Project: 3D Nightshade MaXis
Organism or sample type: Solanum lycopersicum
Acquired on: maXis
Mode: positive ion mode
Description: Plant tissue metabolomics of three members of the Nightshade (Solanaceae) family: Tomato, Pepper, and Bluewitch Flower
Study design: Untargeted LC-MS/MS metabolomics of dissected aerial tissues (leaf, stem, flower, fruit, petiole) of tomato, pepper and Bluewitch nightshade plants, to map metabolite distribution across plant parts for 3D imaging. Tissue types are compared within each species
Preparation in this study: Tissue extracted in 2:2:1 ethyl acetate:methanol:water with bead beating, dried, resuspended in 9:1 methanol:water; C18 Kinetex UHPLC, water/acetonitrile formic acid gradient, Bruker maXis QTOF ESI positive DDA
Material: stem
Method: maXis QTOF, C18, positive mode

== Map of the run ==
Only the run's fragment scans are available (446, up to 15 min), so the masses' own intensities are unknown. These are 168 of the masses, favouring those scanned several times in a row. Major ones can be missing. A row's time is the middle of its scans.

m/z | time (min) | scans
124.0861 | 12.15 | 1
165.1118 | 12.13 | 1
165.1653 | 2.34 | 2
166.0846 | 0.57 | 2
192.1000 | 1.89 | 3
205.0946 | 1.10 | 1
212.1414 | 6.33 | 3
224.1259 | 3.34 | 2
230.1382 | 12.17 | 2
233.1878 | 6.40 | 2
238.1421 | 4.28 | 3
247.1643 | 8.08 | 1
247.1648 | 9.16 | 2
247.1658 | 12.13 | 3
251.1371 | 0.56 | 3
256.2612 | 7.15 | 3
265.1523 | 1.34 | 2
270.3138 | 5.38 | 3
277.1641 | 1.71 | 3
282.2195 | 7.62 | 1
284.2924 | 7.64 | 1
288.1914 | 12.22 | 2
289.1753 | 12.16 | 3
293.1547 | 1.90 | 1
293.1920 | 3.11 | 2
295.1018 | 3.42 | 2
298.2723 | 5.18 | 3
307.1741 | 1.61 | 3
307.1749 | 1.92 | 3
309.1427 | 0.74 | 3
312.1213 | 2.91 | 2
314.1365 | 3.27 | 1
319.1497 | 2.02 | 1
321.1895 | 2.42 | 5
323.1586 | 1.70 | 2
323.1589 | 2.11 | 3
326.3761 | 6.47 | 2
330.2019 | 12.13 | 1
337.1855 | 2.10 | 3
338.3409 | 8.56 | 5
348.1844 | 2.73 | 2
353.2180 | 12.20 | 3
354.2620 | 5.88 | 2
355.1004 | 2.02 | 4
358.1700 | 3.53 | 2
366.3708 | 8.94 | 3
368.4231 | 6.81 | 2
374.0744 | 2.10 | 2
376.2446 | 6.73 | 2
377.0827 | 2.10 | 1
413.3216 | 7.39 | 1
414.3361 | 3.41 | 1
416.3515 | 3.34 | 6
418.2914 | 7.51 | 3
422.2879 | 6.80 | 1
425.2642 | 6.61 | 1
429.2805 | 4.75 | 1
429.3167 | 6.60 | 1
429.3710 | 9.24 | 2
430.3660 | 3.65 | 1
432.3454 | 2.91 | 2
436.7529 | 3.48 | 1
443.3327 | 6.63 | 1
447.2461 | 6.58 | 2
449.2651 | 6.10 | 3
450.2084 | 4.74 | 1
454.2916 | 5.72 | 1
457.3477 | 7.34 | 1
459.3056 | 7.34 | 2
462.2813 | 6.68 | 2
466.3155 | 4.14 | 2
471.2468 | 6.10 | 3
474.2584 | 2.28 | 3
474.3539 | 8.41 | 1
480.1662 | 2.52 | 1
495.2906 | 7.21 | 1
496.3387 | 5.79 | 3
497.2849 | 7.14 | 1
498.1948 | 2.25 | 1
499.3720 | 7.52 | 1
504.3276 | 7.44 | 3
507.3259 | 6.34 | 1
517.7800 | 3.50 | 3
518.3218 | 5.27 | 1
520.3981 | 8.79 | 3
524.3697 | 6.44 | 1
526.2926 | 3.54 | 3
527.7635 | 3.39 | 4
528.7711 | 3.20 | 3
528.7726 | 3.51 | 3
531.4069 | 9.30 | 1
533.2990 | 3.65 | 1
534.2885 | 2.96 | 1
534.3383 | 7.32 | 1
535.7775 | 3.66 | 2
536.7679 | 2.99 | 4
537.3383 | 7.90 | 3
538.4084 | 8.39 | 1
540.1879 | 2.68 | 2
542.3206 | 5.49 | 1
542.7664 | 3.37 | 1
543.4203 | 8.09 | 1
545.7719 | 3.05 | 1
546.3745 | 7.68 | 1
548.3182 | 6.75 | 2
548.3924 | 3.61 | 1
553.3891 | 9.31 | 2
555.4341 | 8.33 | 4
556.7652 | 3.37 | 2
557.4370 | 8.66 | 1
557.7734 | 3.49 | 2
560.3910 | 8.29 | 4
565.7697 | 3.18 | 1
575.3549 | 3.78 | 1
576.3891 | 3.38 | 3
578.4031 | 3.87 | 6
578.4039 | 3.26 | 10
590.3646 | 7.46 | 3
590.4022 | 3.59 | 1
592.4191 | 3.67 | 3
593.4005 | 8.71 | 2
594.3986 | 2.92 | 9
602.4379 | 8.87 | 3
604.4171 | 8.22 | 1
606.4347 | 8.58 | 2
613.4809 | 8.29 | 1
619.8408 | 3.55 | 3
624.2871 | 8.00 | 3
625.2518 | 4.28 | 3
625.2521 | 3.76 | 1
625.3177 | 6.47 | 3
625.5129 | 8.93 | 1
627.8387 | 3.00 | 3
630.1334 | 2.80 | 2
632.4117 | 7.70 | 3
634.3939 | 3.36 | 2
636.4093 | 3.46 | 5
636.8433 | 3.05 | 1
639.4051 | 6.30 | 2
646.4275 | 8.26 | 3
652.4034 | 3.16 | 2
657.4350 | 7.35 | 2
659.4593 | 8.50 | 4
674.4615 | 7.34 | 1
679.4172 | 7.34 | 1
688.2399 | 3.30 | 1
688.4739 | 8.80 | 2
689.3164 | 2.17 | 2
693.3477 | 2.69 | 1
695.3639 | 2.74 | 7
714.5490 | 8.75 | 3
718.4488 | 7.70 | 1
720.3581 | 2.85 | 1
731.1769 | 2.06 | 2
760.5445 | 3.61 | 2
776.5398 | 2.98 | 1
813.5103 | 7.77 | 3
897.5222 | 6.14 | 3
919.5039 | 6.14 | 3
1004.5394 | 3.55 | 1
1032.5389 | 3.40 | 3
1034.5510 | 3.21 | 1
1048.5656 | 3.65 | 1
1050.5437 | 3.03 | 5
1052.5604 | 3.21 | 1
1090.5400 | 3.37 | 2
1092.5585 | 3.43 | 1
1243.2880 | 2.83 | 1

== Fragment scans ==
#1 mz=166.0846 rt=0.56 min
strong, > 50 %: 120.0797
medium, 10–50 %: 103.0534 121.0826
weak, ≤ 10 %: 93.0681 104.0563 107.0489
Phenylalanine, C9H11NO2, [M+H]+, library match (level 2). SMILES c1cccc(CC(N)C(=O)O)c1.
Annotated peaks: 93.0681 = C7H9+ (C2H3NO2 lost); 103.0534 = C8H7+ (CH5NO2 lost); 107.0489 = C7H7O+ (C2H5NO lost); 120.0797 = C8H10N+ (CH2O2 lost)

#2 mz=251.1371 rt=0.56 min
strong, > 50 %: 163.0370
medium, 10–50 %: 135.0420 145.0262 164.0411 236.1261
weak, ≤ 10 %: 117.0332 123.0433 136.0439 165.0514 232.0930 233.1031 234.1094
Tentatively Caffeoyl putrescin, NCCCCNC(=O)C=Cc1ccc(O)c(O)c1 (C13H18N2O3, [M+H]+). Likely class: Cinnamic acids and derivatives.
Annotated peaks: 135.0420 = C8H7O2+ (C5H12N2O lost); 163.0370 = C9H7O3+ (C4H12N2 lost); 234.1094 = C13H16NO3+ (NH3 lost)
Structure candidates for C13H18N2O3 [M+H]+, most likely first: Caffeoyl putrescin, NCCCCNC(=O)C=Cc1ccc(O)c(O)c1: 0.58; none of these: 0.42

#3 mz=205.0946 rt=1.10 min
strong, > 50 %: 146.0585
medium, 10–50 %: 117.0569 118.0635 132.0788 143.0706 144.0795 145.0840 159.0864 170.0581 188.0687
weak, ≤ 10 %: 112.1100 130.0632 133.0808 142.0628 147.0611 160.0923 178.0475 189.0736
[M+H]+ of C11H12N2O2, probably Tryptophan, NC(Cc1c[nH]c2ccccc12)C(=O)O. Likely class: Indoles and derivatives.
Annotated peaks: 117.0569 = C8H7N+•; 118.0635 = C8H8N+ (*c1c[nH]c2ccccc12); 130.0632 = C9H8N+ indolylmethyl (quinolinium); 132.0788 = C9H10N+ (*Cc1c[nH]c2ccccc12); 142.0628 = C10H8N+ (CH5NO2 lost); 143.0706 = C10H9N+•; 144.0795 = C10H10N+ (CH3NO2 lost); 146.0585 = C9H8NO+ (C2H5NO lost); 170.0581 = C11H8NO+ (H2O + NH3 lost); 188.0687 = C11H10NO2+ (NH3 lost)
Structure candidates for C11H12N2O2 [M+H]+, most likely first: Tryptophan, NC(Cc1c[nH]c2ccccc12)C(=O)O: 0.90; none of these: 0.10

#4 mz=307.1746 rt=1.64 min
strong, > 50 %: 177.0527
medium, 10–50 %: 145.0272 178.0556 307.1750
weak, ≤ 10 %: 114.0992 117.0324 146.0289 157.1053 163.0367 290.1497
[M+H]+ of C15H22N4O3, probably Feruloyl agmatine, COc1cc(C=CC(=O)NCCCCNC(=N)N)ccc1O. Likely class: Cinnamic acids and derivatives.
Annotated peaks: 117.0324 = C8H5O+ (C7H18N4O2 lost); 145.0272 = C9H5O2+ (C6H18N4O lost); 163.0367 = C9H7O3+ caffeoyl acylium; 177.0527 = C10H9O3+ feruloyl acylium; 307.1750 = C15H23N4O3+ (precursor)
Structure candidates for C15H22N4O3 [M+H]+, most likely first: Feruloyl agmatine, COc1cc(C=CC(=O)NCCCCNC(=N)N)ccc1O: 0.85; none of these: 0.15

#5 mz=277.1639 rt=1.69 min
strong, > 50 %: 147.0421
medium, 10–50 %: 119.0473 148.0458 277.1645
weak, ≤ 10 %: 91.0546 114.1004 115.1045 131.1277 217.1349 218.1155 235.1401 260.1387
[M+H]+, C14H20N4O2, NC(N)=NCCCCNC(=O)C=Cc1ccc(O)cc1, Coumaroyl agmatine [level 2].
Annotated peaks: 91.0546 = C7H7+ benzyl/tropylium; 114.1004 = C5H12N3+ (*CCCCN=C(N)N); 119.0473 = C8H7O+ (*C=Cc1ccc(O)cc1); 131.1277 = C5H15N4+ (*NCCCCN=C(N)N); 147.0421 = C9H7O2+ coumaroyl acylium; 218.1155 = C13H16NO2+ (*CCCCNC(=O)C=Cc1ccc(O)cc1); 235.1401 = C13H19N2O2+ (CH2N2 lost); 260.1387 = C14H18N3O2+ (NH3 lost); 277.1645 = C14H21N4O2+ (precursor)

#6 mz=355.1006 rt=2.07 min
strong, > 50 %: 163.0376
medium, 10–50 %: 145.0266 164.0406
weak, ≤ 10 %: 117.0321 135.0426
Chlorogenic Acid, C16H18O9, [M+H]+, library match (level 2). SMILES O=C(C=Cc1ccc(O)c(O)c1)OC1CC(O)(C(=O)O)CC(O)C1O The isomer Cryptochlorogenic acid (O=C(C=Cc1ccc(O)c(O)c1)OC1C(O)CC(O)(C(=O)O)CC1O) fits about as well. (Organic oxygen compounds > Organooxygen compounds).
Annotated peaks: 117.0321 = C8H5O+; 135.0426 = C8H7O2+; 145.0266 = C9H5O2+; 163.0376 = C9H7O3+ (C7H12O6 lost)

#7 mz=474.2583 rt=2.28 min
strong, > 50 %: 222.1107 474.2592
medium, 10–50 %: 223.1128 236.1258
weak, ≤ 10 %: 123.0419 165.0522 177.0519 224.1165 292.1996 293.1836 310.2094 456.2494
[M+H]+ of C25H35N3O6, probably Di-dihydrocaffeoyl spermidine, O=C(CCc1ccc(O)c(O)c1)NCCCCNCCCNC(=O)CCc1ccc(O)c(O)c1.
Annotated peaks: 165.0522 = C9H9O3+ (*C(=O)CCc1ccc(O)c(O)c1); 177.0519 = C10H9O3+; 222.1107 = C12H16NO3+ (*CCCNC(=O)CCc1ccc(O)c(O)c1); 236.1258 = C13H18NO3+ (*CCCCNC(=O)CCc1ccc(O)c(O)c1); 293.1836 = C16H25N2O3+ (C9H11NO3 lost); 474.2592 = C25H36N3O6+ (precursor)
Structure candidates for C25H35N3O6 [M+H]+, most likely first: Di-dihydrocaffeoyl spermidine, O=C(CCc1ccc(O)c(O)c1)NCCCCNCCCNC(=O)CCc1ccc(O)c(O)c1: 0.79; NCCCCN(CCCNC(=O)CCc1ccc(O)c(O)c1)C(=O)CCc1ccc(O)c(O)c1: 0.06; NCCCNCCCCN(C(=O)CCc1ccc(O)c(O)c1)C(=O)CCc1ccc(O)c(O)c1: 0.03; NCCCN(CCCCNC(=O)CCc1ccc(O)c(O)c1)C(=O)CCc1ccc(O)c(O)c1: 0.03; none of these: 0.09

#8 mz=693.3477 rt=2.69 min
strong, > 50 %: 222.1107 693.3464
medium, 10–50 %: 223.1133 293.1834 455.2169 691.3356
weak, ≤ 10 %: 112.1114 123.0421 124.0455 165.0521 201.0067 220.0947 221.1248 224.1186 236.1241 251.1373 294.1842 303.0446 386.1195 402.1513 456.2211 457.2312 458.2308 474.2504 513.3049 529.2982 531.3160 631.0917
[M+H]+ of C37H48N4O9, probably O=C(C=Cc1ccc(O)c(O)c1)NCCCN(CCCCNCCCNC(=O)CCc1ccc(O)c(O)c1)C(=O)CCc1ccc(O)c(O)c1. Likely class: Phenols.
Annotated peaks: 165.0521 = C9H9O3+; 220.0947 = C12H14NO3+; 221.1248 = C12H17N2O2+; 222.1107 = C12H16NO3+; 293.1834 = C16H25N2O3+ (*CCCCNCCCNC(=O)CCc1ccc(O)c(O)c1); 455.2169 = C30H31O4+; 693.3464 = C37H49N4O9+ (precursor)
Structure candidates for C37H48N4O9 [M+H]+, most likely first: O=C(C=Cc1ccc(O)c(O)c1)NCCCN(CCCCNCCCNC(=O)CCc1ccc(O)c(O)c1)C(=O)CCc1ccc(O)c(O)c1: 0.72; none of these: 0.28

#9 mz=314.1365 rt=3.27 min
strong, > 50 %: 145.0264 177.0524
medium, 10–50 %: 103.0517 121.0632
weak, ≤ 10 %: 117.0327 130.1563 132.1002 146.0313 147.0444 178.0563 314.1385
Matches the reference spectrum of feruloyltyramine. Formula C18H19NO4, ion [M+H]+, structure COc1cc(C=CC(O)=NCCc2ccc(O)cc2)ccc1O. Class: Benzenoids > Phenols.
Annotated peaks: 117.0327 = C8H5O+ (C10H15NO3 lost); 121.0632 = C8H9O+ (*CCc1ccc(O)cc1); 145.0264 = C9H5O2+ (C9H15NO2 lost); 177.0524 = C10H9O3+ (C8H11NO lost); 314.1385 = C18H20NO4+ (precursor)

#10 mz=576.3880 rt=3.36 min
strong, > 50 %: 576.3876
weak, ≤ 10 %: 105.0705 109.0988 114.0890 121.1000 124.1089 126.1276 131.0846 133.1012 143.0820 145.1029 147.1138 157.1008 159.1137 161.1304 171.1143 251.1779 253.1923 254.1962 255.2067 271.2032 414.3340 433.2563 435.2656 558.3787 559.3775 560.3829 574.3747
[M+H]+ of C33H53NO7; a weak lead is 3beta-{O-glucopyranosyloxy}-22alphaN-spirosol-5-ene, CC1CCC2(NC1)OC1CC3C4CC=C5CC(OC6OC(CO)C(O)C(O)C6O)CCC5(C)C4CCC3(C)C1C2C or something close to it. Likely class: Steroids and steroid derivatives.
Annotated peaks: 114.0890 = C6H12NO+; 121.1000 = C9H13+; 126.1276 = C8H16N+; 131.0846 = C10H11+; 157.1008 = C12H13+; 161.1304 = C12H17+; 171.1143 = C13H15+; 251.1779 = C19H23+; 253.1923 = C19H25+; 255.2067 = C19H27+; 271.2032 = C19H27O+; 414.3340 = C27H44NO2+ (C6H10O5 lost); 433.2563 = C25H37O6+ (C8H17NO lost); 559.3775 = C33H53NO6+•; 576.3876 = C33H54NO7+ (precursor)

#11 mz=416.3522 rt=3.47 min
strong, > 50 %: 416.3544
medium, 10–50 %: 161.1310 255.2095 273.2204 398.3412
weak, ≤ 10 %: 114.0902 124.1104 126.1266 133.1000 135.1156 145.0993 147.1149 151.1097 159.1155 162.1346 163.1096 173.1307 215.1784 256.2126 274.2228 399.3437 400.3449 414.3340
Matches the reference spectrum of Tomatidine. Formula C27H45NO2, ion [M+H]+, structure CC1CCC2(NC1)OC1CC3C4CCC5CC(O)CCC5(C)C4CCC3(C)C1C2C.
Annotated peaks: 114.0902 = C6H12NO+; 124.1104 = C8H14N+; 126.1266 = C8H16N+; 135.1156 = C10H15+; 145.0993 = C11H13+; 147.1149 = C11H15+; 159.1155 = C12H15+; 161.1310 = C12H17+; 255.2095 = C19H27+ (C8H19NO2 lost); 273.2204 = C19H29O+ (C8H17NO lost)

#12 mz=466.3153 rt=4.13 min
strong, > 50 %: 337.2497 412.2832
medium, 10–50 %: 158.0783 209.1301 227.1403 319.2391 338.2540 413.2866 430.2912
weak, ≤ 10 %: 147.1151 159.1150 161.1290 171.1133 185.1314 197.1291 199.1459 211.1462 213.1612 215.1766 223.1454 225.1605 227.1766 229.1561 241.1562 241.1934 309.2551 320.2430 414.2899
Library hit: glycocholic acid; C26H43NO6; [M+H]+; CC(CCC(=O)NCC(=O)O)C1CCC2C3C(O)CC4CC(O)CCC4(C)C3CC(O)C12C.
Annotated peaks: 159.1150 = C12H15+; 185.1314 = C14H17+; 197.1291 = C15H17+; 199.1459 = C15H19+; 209.1301 = C16H17+; 211.1462 = C16H19+; 213.1612 = C16H21+; 215.1766 = C16H23+; 223.1454 = C17H19+; 225.1605 = C17H21+; 227.1403 = C16H19O+; 227.1766 = C17H23+; 229.1561 = C16H21O+; 241.1562 = C17H21O+; 241.1934 = C18H25+; 319.2391 = C24H31+; 337.2497 = C24H33O+; 412.2832 = C26H38NO3+ (3 H2O lost); 430.2912 = C26H40NO4+ (2 H2O lost)

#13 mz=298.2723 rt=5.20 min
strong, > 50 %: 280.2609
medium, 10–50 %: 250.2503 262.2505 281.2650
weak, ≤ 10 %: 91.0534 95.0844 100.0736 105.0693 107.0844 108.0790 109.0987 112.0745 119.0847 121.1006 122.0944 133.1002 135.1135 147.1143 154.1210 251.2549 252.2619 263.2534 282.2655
Tentatively the lipid SPB 18:2;O2 (C18H35NO2, [M+H]+).
Annotated peaks: 95.0844 = C7H11+; 133.1002 = C10H13+; 250.2503 = C17H32N+ (CH4O2 lost); 262.2505 = C18H32N+ (2 H2O lost); 280.2609 = C18H34NO+ (H2O lost)

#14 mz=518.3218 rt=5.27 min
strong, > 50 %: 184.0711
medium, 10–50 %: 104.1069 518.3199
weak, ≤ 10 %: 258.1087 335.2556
Tentatively the lipid LPC 18:3 (C26H48NO7P, [M+H]+).
Annotated peaks: 104.1069 = C5H14NO+; 184.0711 = C5H15NO4P+; 335.2556 = C21H35O3+ (C5H14NO4P lost); 518.3199 = C26H49NO7P+ (precursor)

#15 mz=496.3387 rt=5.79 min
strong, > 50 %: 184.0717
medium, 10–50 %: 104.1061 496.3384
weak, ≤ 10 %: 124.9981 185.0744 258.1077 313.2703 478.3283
lysophosphatidylcholine; LPC 16:0; C24H50NO7P; [M+H]+. Branching and the place of the chain on the backbone are not determined.
Annotated peaks: 104.1061 = C5H14NO+; 124.9981 = C2H6O4P+; 184.0717 = C5H15NO4P+; 313.2703 = C19H37O3+ (C5H14NO4P lost); 496.3384 = C24H51NO7P+ (precursor)

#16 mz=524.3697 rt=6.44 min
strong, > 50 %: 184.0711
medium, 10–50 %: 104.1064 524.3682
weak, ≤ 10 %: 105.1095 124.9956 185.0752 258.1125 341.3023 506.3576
[M+H]+ of LPC 18:0, C26H54NO7P (rule-based lipid annotation).
Annotated peaks: 104.1064 = C5H14NO+; 184.0711 = C5H15NO4P+; 341.3023 = C21H41O3+ (C5H14NO4P lost); 506.3576 = C26H53NO6P+ (H2O lost); 524.3682 = C26H55NO7P+ (precursor)

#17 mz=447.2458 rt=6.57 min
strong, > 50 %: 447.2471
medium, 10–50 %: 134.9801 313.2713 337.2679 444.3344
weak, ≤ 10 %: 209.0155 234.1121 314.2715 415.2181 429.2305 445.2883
[M+Na]+ of C20H41O7P; a weak lead is CCCCCCCCCCCCCCCC(=O)OCC(O)COP(=O)(O)OC or something close to it. This scan alone may not settle the call.
Annotated peaks: 134.9801 = CH5NaO4P+; 209.0155 = C4H11NaO6P+; 313.2713 = C19H37O3+ (CH4NaO4P lost); 337.2679 = C19H38NaO3+ (CH3O4P lost); 415.2181 = C19H37NaO6P+ (CH4O lost); 429.2305 = C20H39NaO6P+ (H2O lost); 447.2471 = C20H41NaO7P+ (precursor)

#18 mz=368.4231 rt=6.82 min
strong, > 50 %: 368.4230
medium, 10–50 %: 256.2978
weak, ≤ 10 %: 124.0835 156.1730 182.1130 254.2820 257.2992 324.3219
[M]+ of C25H54N, probably methyltrioctylammonium, CCCCCCCC[N+](C)(CCCCCCCC)CCCCCCCC. Likely class: Organonitrogen compounds.
Annotated peaks: 156.1730 = C10H22N+; 254.2820 = C17H36N+ (C8H18 lost); 256.2978 = C17H38N+ (C8H16 lost); 368.4230 = C25H54N+ (precursor)
Structure candidates for C25H54N [M]+, most likely first: methyltrioctylammonium, CCCCCCCC[N+](C)(CCCCCCCC)CCCCCCCC: 0.77; none of these: 0.23

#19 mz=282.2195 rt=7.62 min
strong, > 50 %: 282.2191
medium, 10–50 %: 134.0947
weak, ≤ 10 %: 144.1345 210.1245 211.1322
Tentatively N-phenyl-4-(2,4,4-trimethylpentan-2-yl)aniline, CC(C)(C)CC(C)(C)c1ccc(Nc2ccccc2)cc1 (C20H27N, [M+H]+). Likely class: Benzene and substituted derivatives.
Annotated peaks: 134.0947 = C9H12N+ (C11H16 lost); 210.1245 = C15H16N+ (C5H12 lost); 211.1322 = C15H17N+•; 282.2191 = C20H28N+ (precursor)
Structure candidates for C20H27N [M+H]+, most likely first: N-phenyl-4-(2,4,4-trimethylpentan-2-yl)aniline, CC(C)(C)CC(C)(C)c1ccc(Nc2ccccc2)cc1: 0.56; DBDPA, CC(C)(C)c1ccc(Nc2ccc(C(C)(C)C)cc2)cc1: 0.10; 4-(2-methylheptan-2-yl)-N-phenylaniline, CCCCCC(C)(C)c1ccc(Nc2ccccc2)cc1: 0.06; none of these: 0.28

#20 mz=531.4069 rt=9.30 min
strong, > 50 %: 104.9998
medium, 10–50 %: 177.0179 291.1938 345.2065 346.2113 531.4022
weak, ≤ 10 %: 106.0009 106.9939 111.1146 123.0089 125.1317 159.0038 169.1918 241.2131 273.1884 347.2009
[M+H]+ of C30H58O5S; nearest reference O(CCCCCCC(O)CCCCC)C(=O)CCSCCC(=O)OCCCCCCCCCCCC, or a close isomer. Branching and double-bond position are not determined by this spectrum.
Annotated peaks: 104.9998 = C3H5O2S+; 111.1146 = C8H15+; 123.0089 = C3H7O3S+; 125.1317 = C9H17+; 241.2131 = C15H29O2+; 345.2065 = C18H33O4S+ (C12H26O lost); 531.4022 = C30H59O5S+ (precursor)

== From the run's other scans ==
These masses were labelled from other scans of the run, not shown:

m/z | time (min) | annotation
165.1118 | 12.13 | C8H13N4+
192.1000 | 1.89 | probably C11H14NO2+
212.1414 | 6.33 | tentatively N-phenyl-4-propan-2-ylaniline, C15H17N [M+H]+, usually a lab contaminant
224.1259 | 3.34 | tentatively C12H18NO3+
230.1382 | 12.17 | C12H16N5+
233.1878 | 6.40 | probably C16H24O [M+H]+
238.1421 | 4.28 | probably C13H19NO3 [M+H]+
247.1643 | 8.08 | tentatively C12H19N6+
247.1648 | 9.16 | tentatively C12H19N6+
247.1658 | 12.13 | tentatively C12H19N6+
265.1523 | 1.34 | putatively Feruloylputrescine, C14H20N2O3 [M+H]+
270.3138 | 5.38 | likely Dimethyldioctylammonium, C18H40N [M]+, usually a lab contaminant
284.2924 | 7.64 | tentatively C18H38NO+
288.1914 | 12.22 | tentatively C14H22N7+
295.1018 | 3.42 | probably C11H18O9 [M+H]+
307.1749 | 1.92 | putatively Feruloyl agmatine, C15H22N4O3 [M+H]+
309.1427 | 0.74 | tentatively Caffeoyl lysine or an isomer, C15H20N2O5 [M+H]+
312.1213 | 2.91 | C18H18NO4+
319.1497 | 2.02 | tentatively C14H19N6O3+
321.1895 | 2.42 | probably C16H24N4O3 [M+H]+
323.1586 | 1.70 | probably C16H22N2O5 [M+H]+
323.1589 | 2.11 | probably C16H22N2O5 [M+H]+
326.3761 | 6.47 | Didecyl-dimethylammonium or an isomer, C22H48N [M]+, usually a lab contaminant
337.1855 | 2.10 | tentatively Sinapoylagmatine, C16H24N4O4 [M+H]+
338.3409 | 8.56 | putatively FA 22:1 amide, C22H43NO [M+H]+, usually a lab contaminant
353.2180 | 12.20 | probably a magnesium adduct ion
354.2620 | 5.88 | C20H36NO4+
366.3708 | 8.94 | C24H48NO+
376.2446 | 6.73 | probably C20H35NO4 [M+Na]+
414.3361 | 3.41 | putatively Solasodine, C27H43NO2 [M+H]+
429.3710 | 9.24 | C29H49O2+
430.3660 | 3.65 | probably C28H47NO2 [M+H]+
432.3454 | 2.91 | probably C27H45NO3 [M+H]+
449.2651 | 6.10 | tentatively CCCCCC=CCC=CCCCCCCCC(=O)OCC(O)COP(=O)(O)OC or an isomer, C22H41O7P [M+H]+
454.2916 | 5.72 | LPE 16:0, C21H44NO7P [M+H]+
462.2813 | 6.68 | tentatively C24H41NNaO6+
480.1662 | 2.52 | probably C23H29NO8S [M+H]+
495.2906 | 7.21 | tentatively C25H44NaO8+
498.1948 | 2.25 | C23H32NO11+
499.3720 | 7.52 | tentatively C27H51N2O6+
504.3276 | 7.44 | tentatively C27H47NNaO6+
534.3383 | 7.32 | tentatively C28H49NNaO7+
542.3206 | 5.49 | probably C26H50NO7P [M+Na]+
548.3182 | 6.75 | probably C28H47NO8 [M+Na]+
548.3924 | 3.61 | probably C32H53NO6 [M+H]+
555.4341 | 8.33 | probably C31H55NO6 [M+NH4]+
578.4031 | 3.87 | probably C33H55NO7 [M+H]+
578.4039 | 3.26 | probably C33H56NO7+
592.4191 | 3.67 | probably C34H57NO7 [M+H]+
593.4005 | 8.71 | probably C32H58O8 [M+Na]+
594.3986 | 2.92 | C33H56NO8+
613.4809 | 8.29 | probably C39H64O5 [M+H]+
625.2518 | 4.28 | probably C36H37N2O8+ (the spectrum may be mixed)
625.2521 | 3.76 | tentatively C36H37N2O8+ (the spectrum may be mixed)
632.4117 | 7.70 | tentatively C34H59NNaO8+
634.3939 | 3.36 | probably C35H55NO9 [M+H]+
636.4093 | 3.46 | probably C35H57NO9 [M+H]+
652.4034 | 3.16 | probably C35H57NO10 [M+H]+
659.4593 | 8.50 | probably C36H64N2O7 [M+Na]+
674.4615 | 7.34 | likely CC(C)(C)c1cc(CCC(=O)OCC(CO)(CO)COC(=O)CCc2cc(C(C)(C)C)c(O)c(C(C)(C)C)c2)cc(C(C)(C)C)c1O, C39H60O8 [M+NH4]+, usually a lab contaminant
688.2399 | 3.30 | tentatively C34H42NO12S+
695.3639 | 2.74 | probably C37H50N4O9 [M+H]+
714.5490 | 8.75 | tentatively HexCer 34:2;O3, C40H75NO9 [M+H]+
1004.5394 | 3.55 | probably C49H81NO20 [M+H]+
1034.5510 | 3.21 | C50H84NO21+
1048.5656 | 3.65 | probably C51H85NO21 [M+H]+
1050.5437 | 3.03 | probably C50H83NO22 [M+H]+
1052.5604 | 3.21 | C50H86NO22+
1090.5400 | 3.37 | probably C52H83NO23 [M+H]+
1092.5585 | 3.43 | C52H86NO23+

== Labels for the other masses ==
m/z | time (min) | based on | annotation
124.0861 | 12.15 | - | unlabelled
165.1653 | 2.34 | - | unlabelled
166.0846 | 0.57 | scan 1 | putatively Phenylalanine, C9H11NO2 [M+H]+
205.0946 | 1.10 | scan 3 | likely Tryptophan, C11H12N2O2 [M+H]+
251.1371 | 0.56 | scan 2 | tentatively Caffeoyl putrescin, C13H18N2O3 [M+H]+
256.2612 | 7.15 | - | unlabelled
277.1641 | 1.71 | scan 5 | putatively Coumaroyl agmatine, C14H20N4O2 [M+H]+
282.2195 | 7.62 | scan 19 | tentatively N-phenyl-4-(2,4,4-trimethylpentan-2-yl)aniline, C20H27N [M+H]+, usually a lab contaminant
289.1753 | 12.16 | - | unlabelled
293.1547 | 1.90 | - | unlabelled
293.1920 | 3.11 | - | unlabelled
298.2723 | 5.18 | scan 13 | tentatively SPB 18:2;O2, C18H35NO2 [M+H]+
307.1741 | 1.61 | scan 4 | likely Feruloyl agmatine, C15H22N4O3 [M+H]+
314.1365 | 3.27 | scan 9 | putatively feruloyltyramine, C18H19NO4 [M+H]+
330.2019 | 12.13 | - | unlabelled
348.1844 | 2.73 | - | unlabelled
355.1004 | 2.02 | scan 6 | putatively Chlorogenic Acid or an isomer, C16H18O9 [M+H]+
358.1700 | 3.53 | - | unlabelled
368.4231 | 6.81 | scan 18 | likely methyltrioctylammonium, C25H54N [M]+, usually a lab contaminant
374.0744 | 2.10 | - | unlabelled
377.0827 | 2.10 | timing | probably [M+Na]+ of the molecule that gives 355.1004 (putatively Chlorogenic Acid or an isomer)
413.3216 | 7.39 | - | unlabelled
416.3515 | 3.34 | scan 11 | putatively Tomatidine, C27H45NO2 [M+H]+
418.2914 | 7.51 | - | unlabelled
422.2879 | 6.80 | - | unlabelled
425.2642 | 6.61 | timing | probably [M+H]+ of the molecule that gives 447.2461 (tentatively CCCCCCCCCCCCCCCC(=O)OCC(O)COP(=O)(O)OC or an isomer)
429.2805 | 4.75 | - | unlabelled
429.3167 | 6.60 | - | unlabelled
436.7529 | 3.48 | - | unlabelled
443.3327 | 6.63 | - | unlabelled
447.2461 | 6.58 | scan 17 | tentatively CCCCCCCCCCCCCCCC(=O)OCC(O)COP(=O)(O)OC or an isomer, C20H41O7P [M+Na]+
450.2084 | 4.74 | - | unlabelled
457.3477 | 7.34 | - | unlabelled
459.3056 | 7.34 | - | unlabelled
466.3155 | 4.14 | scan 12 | putatively glycocholic acid, C26H43NO6 [M+H]+
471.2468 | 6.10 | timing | probably [M+Na]+ of the molecule that gives 449.2651 (tentatively CCCCCC=CCC=CCCCCCCCC(=O)OCC(O)COP(=O)(O)OC or an isomer)
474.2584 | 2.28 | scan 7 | likely Di-dihydrocaffeoyl spermidine, C25H35N3O6 [M+H]+
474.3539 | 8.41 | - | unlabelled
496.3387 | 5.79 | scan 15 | LPC 16:0, C24H50NO7P [M+H]+
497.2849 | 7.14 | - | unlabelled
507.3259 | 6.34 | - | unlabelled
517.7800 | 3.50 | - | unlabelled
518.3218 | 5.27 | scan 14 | tentatively LPC 18:3, C26H48NO7P [M+H]+
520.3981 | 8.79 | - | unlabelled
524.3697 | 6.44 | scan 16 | LPC 18:0, C26H54NO7P [M+H]+
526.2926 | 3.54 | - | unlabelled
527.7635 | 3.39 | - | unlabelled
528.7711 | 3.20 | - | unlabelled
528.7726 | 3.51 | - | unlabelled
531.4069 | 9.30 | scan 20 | tentatively CCCCCCCCCCCCOC(=O)CCSCCC(=O)OCCCCCCC(O)CCCCC or an isomer, C30H58O5S [M+H]+, usually a lab contaminant
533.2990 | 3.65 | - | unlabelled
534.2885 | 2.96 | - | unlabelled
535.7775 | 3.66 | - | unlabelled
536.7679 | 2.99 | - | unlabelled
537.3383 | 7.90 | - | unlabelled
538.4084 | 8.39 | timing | probably [M+H]+ of the molecule that gives 555.4341 (C31H55NO6)
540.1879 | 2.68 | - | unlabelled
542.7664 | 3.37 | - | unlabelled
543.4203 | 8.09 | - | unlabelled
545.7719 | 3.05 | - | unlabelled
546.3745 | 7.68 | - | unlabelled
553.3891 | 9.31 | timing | probably [M+Na]+ of the molecule that gives 531.4069 (tentatively CCCCCCCCCCCCOC(=O)CCSCCC(=O)OCCCCCCC(O)CCCCC or an isomer), usually a lab contaminant
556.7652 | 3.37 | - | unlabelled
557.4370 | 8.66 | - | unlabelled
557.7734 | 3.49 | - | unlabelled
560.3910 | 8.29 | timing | probably [M+Na]+ of the molecule that gives 555.4341 (C31H55NO6)
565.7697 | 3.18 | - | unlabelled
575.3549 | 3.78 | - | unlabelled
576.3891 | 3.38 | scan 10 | tentatively 3beta-{O-glucopyranosyloxy}-22alphaN-spirosol-5-ene or an isomer, C33H53NO7 [M+H]+
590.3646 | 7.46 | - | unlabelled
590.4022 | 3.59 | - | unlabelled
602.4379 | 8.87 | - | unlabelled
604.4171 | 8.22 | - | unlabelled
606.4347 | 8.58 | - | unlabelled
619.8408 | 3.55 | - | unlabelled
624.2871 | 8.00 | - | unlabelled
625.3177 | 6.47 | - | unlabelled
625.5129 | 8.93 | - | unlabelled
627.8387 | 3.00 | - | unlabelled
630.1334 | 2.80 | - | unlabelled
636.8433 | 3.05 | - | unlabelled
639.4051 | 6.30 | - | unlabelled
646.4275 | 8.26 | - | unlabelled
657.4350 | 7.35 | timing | probably [M+H]+ of the molecule that gives 674.4615 (C39H60O8), usually a lab contaminant
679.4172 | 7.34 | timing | probably [M+Na]+ of the molecule that gives 674.4615 (C39H60O8), usually a lab contaminant
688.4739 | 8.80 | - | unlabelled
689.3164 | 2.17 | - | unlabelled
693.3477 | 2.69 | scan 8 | likely O=C(C=Cc1ccc(O)c(O)c1)NCCCN(CCCCNCCCNC(=O)CCc1ccc(O)c(O)c1)C(=O)CCc1ccc(O)c(O)c1, C37H48N4O9 [M+H]+
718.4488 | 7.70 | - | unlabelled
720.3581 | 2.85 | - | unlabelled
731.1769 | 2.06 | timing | probably [2M+Na]+ of the molecule that gives 355.1004 (putatively Chlorogenic Acid or an isomer)
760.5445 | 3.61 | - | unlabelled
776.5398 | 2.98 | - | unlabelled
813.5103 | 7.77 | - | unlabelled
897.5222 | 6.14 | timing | probably [2M+H]+ of the molecule that gives 449.2651 (tentatively CCCCCC=CCC=CCCCCCCCC(=O)OCC(O)COP(=O)(O)OC or an isomer)
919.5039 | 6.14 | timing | probably [2M+Na]+ of the molecule that gives 449.2651 (tentatively CCCCCC=CCC=CCCCCCCCC(=O)OCC(O)COP(=O)(O)OC or an isomer)
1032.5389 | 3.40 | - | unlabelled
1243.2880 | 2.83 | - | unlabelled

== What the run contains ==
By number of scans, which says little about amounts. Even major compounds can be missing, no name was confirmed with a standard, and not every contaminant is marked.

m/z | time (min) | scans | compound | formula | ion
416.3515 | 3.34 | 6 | putatively Tomatidine | C27H45NO2 | [M+H]+
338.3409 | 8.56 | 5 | putatively FA 22:1 amide, usually a lab contaminant | C22H43NO | [M+H]+
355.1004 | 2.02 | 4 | putatively Chlorogenic Acid or an isomer | C16H18O9 | [M+H]+
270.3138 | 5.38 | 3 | likely Dimethyldioctylammonium, usually a lab contaminant | C18H40N | [M]+
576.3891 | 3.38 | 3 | tentatively 3beta-{O-glucopyranosyloxy}-22alphaN-spirosol-5-ene or an isomer | C33H53NO7 | [M+H]+
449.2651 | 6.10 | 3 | tentatively CCCCCC=CCC=CCCCCCCCC(=O)OCC(O)COP(=O)(O)OC or an isomer | C22H41O7P | [M+H]+
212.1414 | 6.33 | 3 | tentatively N-phenyl-4-propan-2-ylaniline, usually a lab contaminant | C15H17N | [M+H]+
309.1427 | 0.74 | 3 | tentatively Caffeoyl lysine or an isomer | C15H20N2O5 | [M+H]+
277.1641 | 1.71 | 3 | putatively Coumaroyl agmatine | C14H20N4O2 | [M+H]+
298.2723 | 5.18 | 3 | tentatively SPB 18:2;O2 | C18H35NO2 | [M+H]+
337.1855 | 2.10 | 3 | tentatively Sinapoylagmatine | C16H24N4O4 | [M+H]+
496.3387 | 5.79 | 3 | LPC 16:0 | C24H50NO7P | [M+H]+
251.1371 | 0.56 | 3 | tentatively Caffeoyl putrescin | C13H18N2O3 | [M+H]+
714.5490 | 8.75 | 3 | tentatively HexCer 34:2;O3 | C40H75NO9 | [M+H]+
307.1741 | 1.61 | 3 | likely Feruloyl agmatine | C15H22N4O3 | [M+H]+
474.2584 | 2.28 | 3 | likely Di-dihydrocaffeoyl spermidine | C25H35N3O6 | [M+H]+
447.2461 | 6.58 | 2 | tentatively CCCCCCCCCCCCCCCC(=O)OCC(O)COP(=O)(O)OC or an isomer | C20H41O7P | [M+Na]+
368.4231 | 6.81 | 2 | likely methyltrioctylammonium, usually a lab contaminant | C25H54N | [M]+
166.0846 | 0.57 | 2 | putatively Phenylalanine | C9H11NO2 | [M+H]+
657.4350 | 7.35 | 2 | likely CC(C)(C)c1cc(CCC(=O)OCC(CO)(CO)COC(=O)CCc2cc(C(C)(C)C)c(O)c(C(C)(C)C)c2)cc(C(C)(C)C)c1O, usually a lab contaminant | C39H60O8 | probably [M+H]+
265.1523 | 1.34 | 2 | putatively Feruloylputrescine | C14H20N2O3 | [M+H]+
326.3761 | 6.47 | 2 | Didecyl-dimethylammonium or an isomer, usually a lab contaminant | C22H48N | [M]+
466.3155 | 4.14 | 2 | putatively glycocholic acid | C26H43NO6 | [M+H]+
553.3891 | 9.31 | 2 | tentatively CCCCCCCCCCCCOC(=O)CCSCCC(=O)OCCCCCCC(O)CCCCC or an isomer, usually a lab contaminant | C30H58O5S | probably [M+Na]+
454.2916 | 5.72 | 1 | LPE 16:0 | C21H44NO7P | [M+H]+
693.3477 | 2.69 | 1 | likely O=C(C=Cc1ccc(O)c(O)c1)NCCCN(CCCCNCCCNC(=O)CCc1ccc(O)c(O)c1)C(=O)CCc1ccc(O)c(O)c1 | C37H48N4O9 | [M+H]+
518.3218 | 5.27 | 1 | tentatively LPC 18:3 | C26H48NO7P | [M+H]+
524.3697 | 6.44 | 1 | LPC 18:0 | C26H54NO7P | [M+H]+
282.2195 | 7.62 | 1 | tentatively N-phenyl-4-(2,4,4-trimethylpentan-2-yl)aniline, usually a lab contaminant | C20H27N | [M+H]+
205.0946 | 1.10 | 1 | likely Tryptophan | C11H12N2O2 | [M+H]+
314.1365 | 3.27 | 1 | putatively feruloyltyramine | C18H19NO4 | [M+H]+
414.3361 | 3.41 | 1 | putatively Solasodine | C27H43NO2 | [M+H]+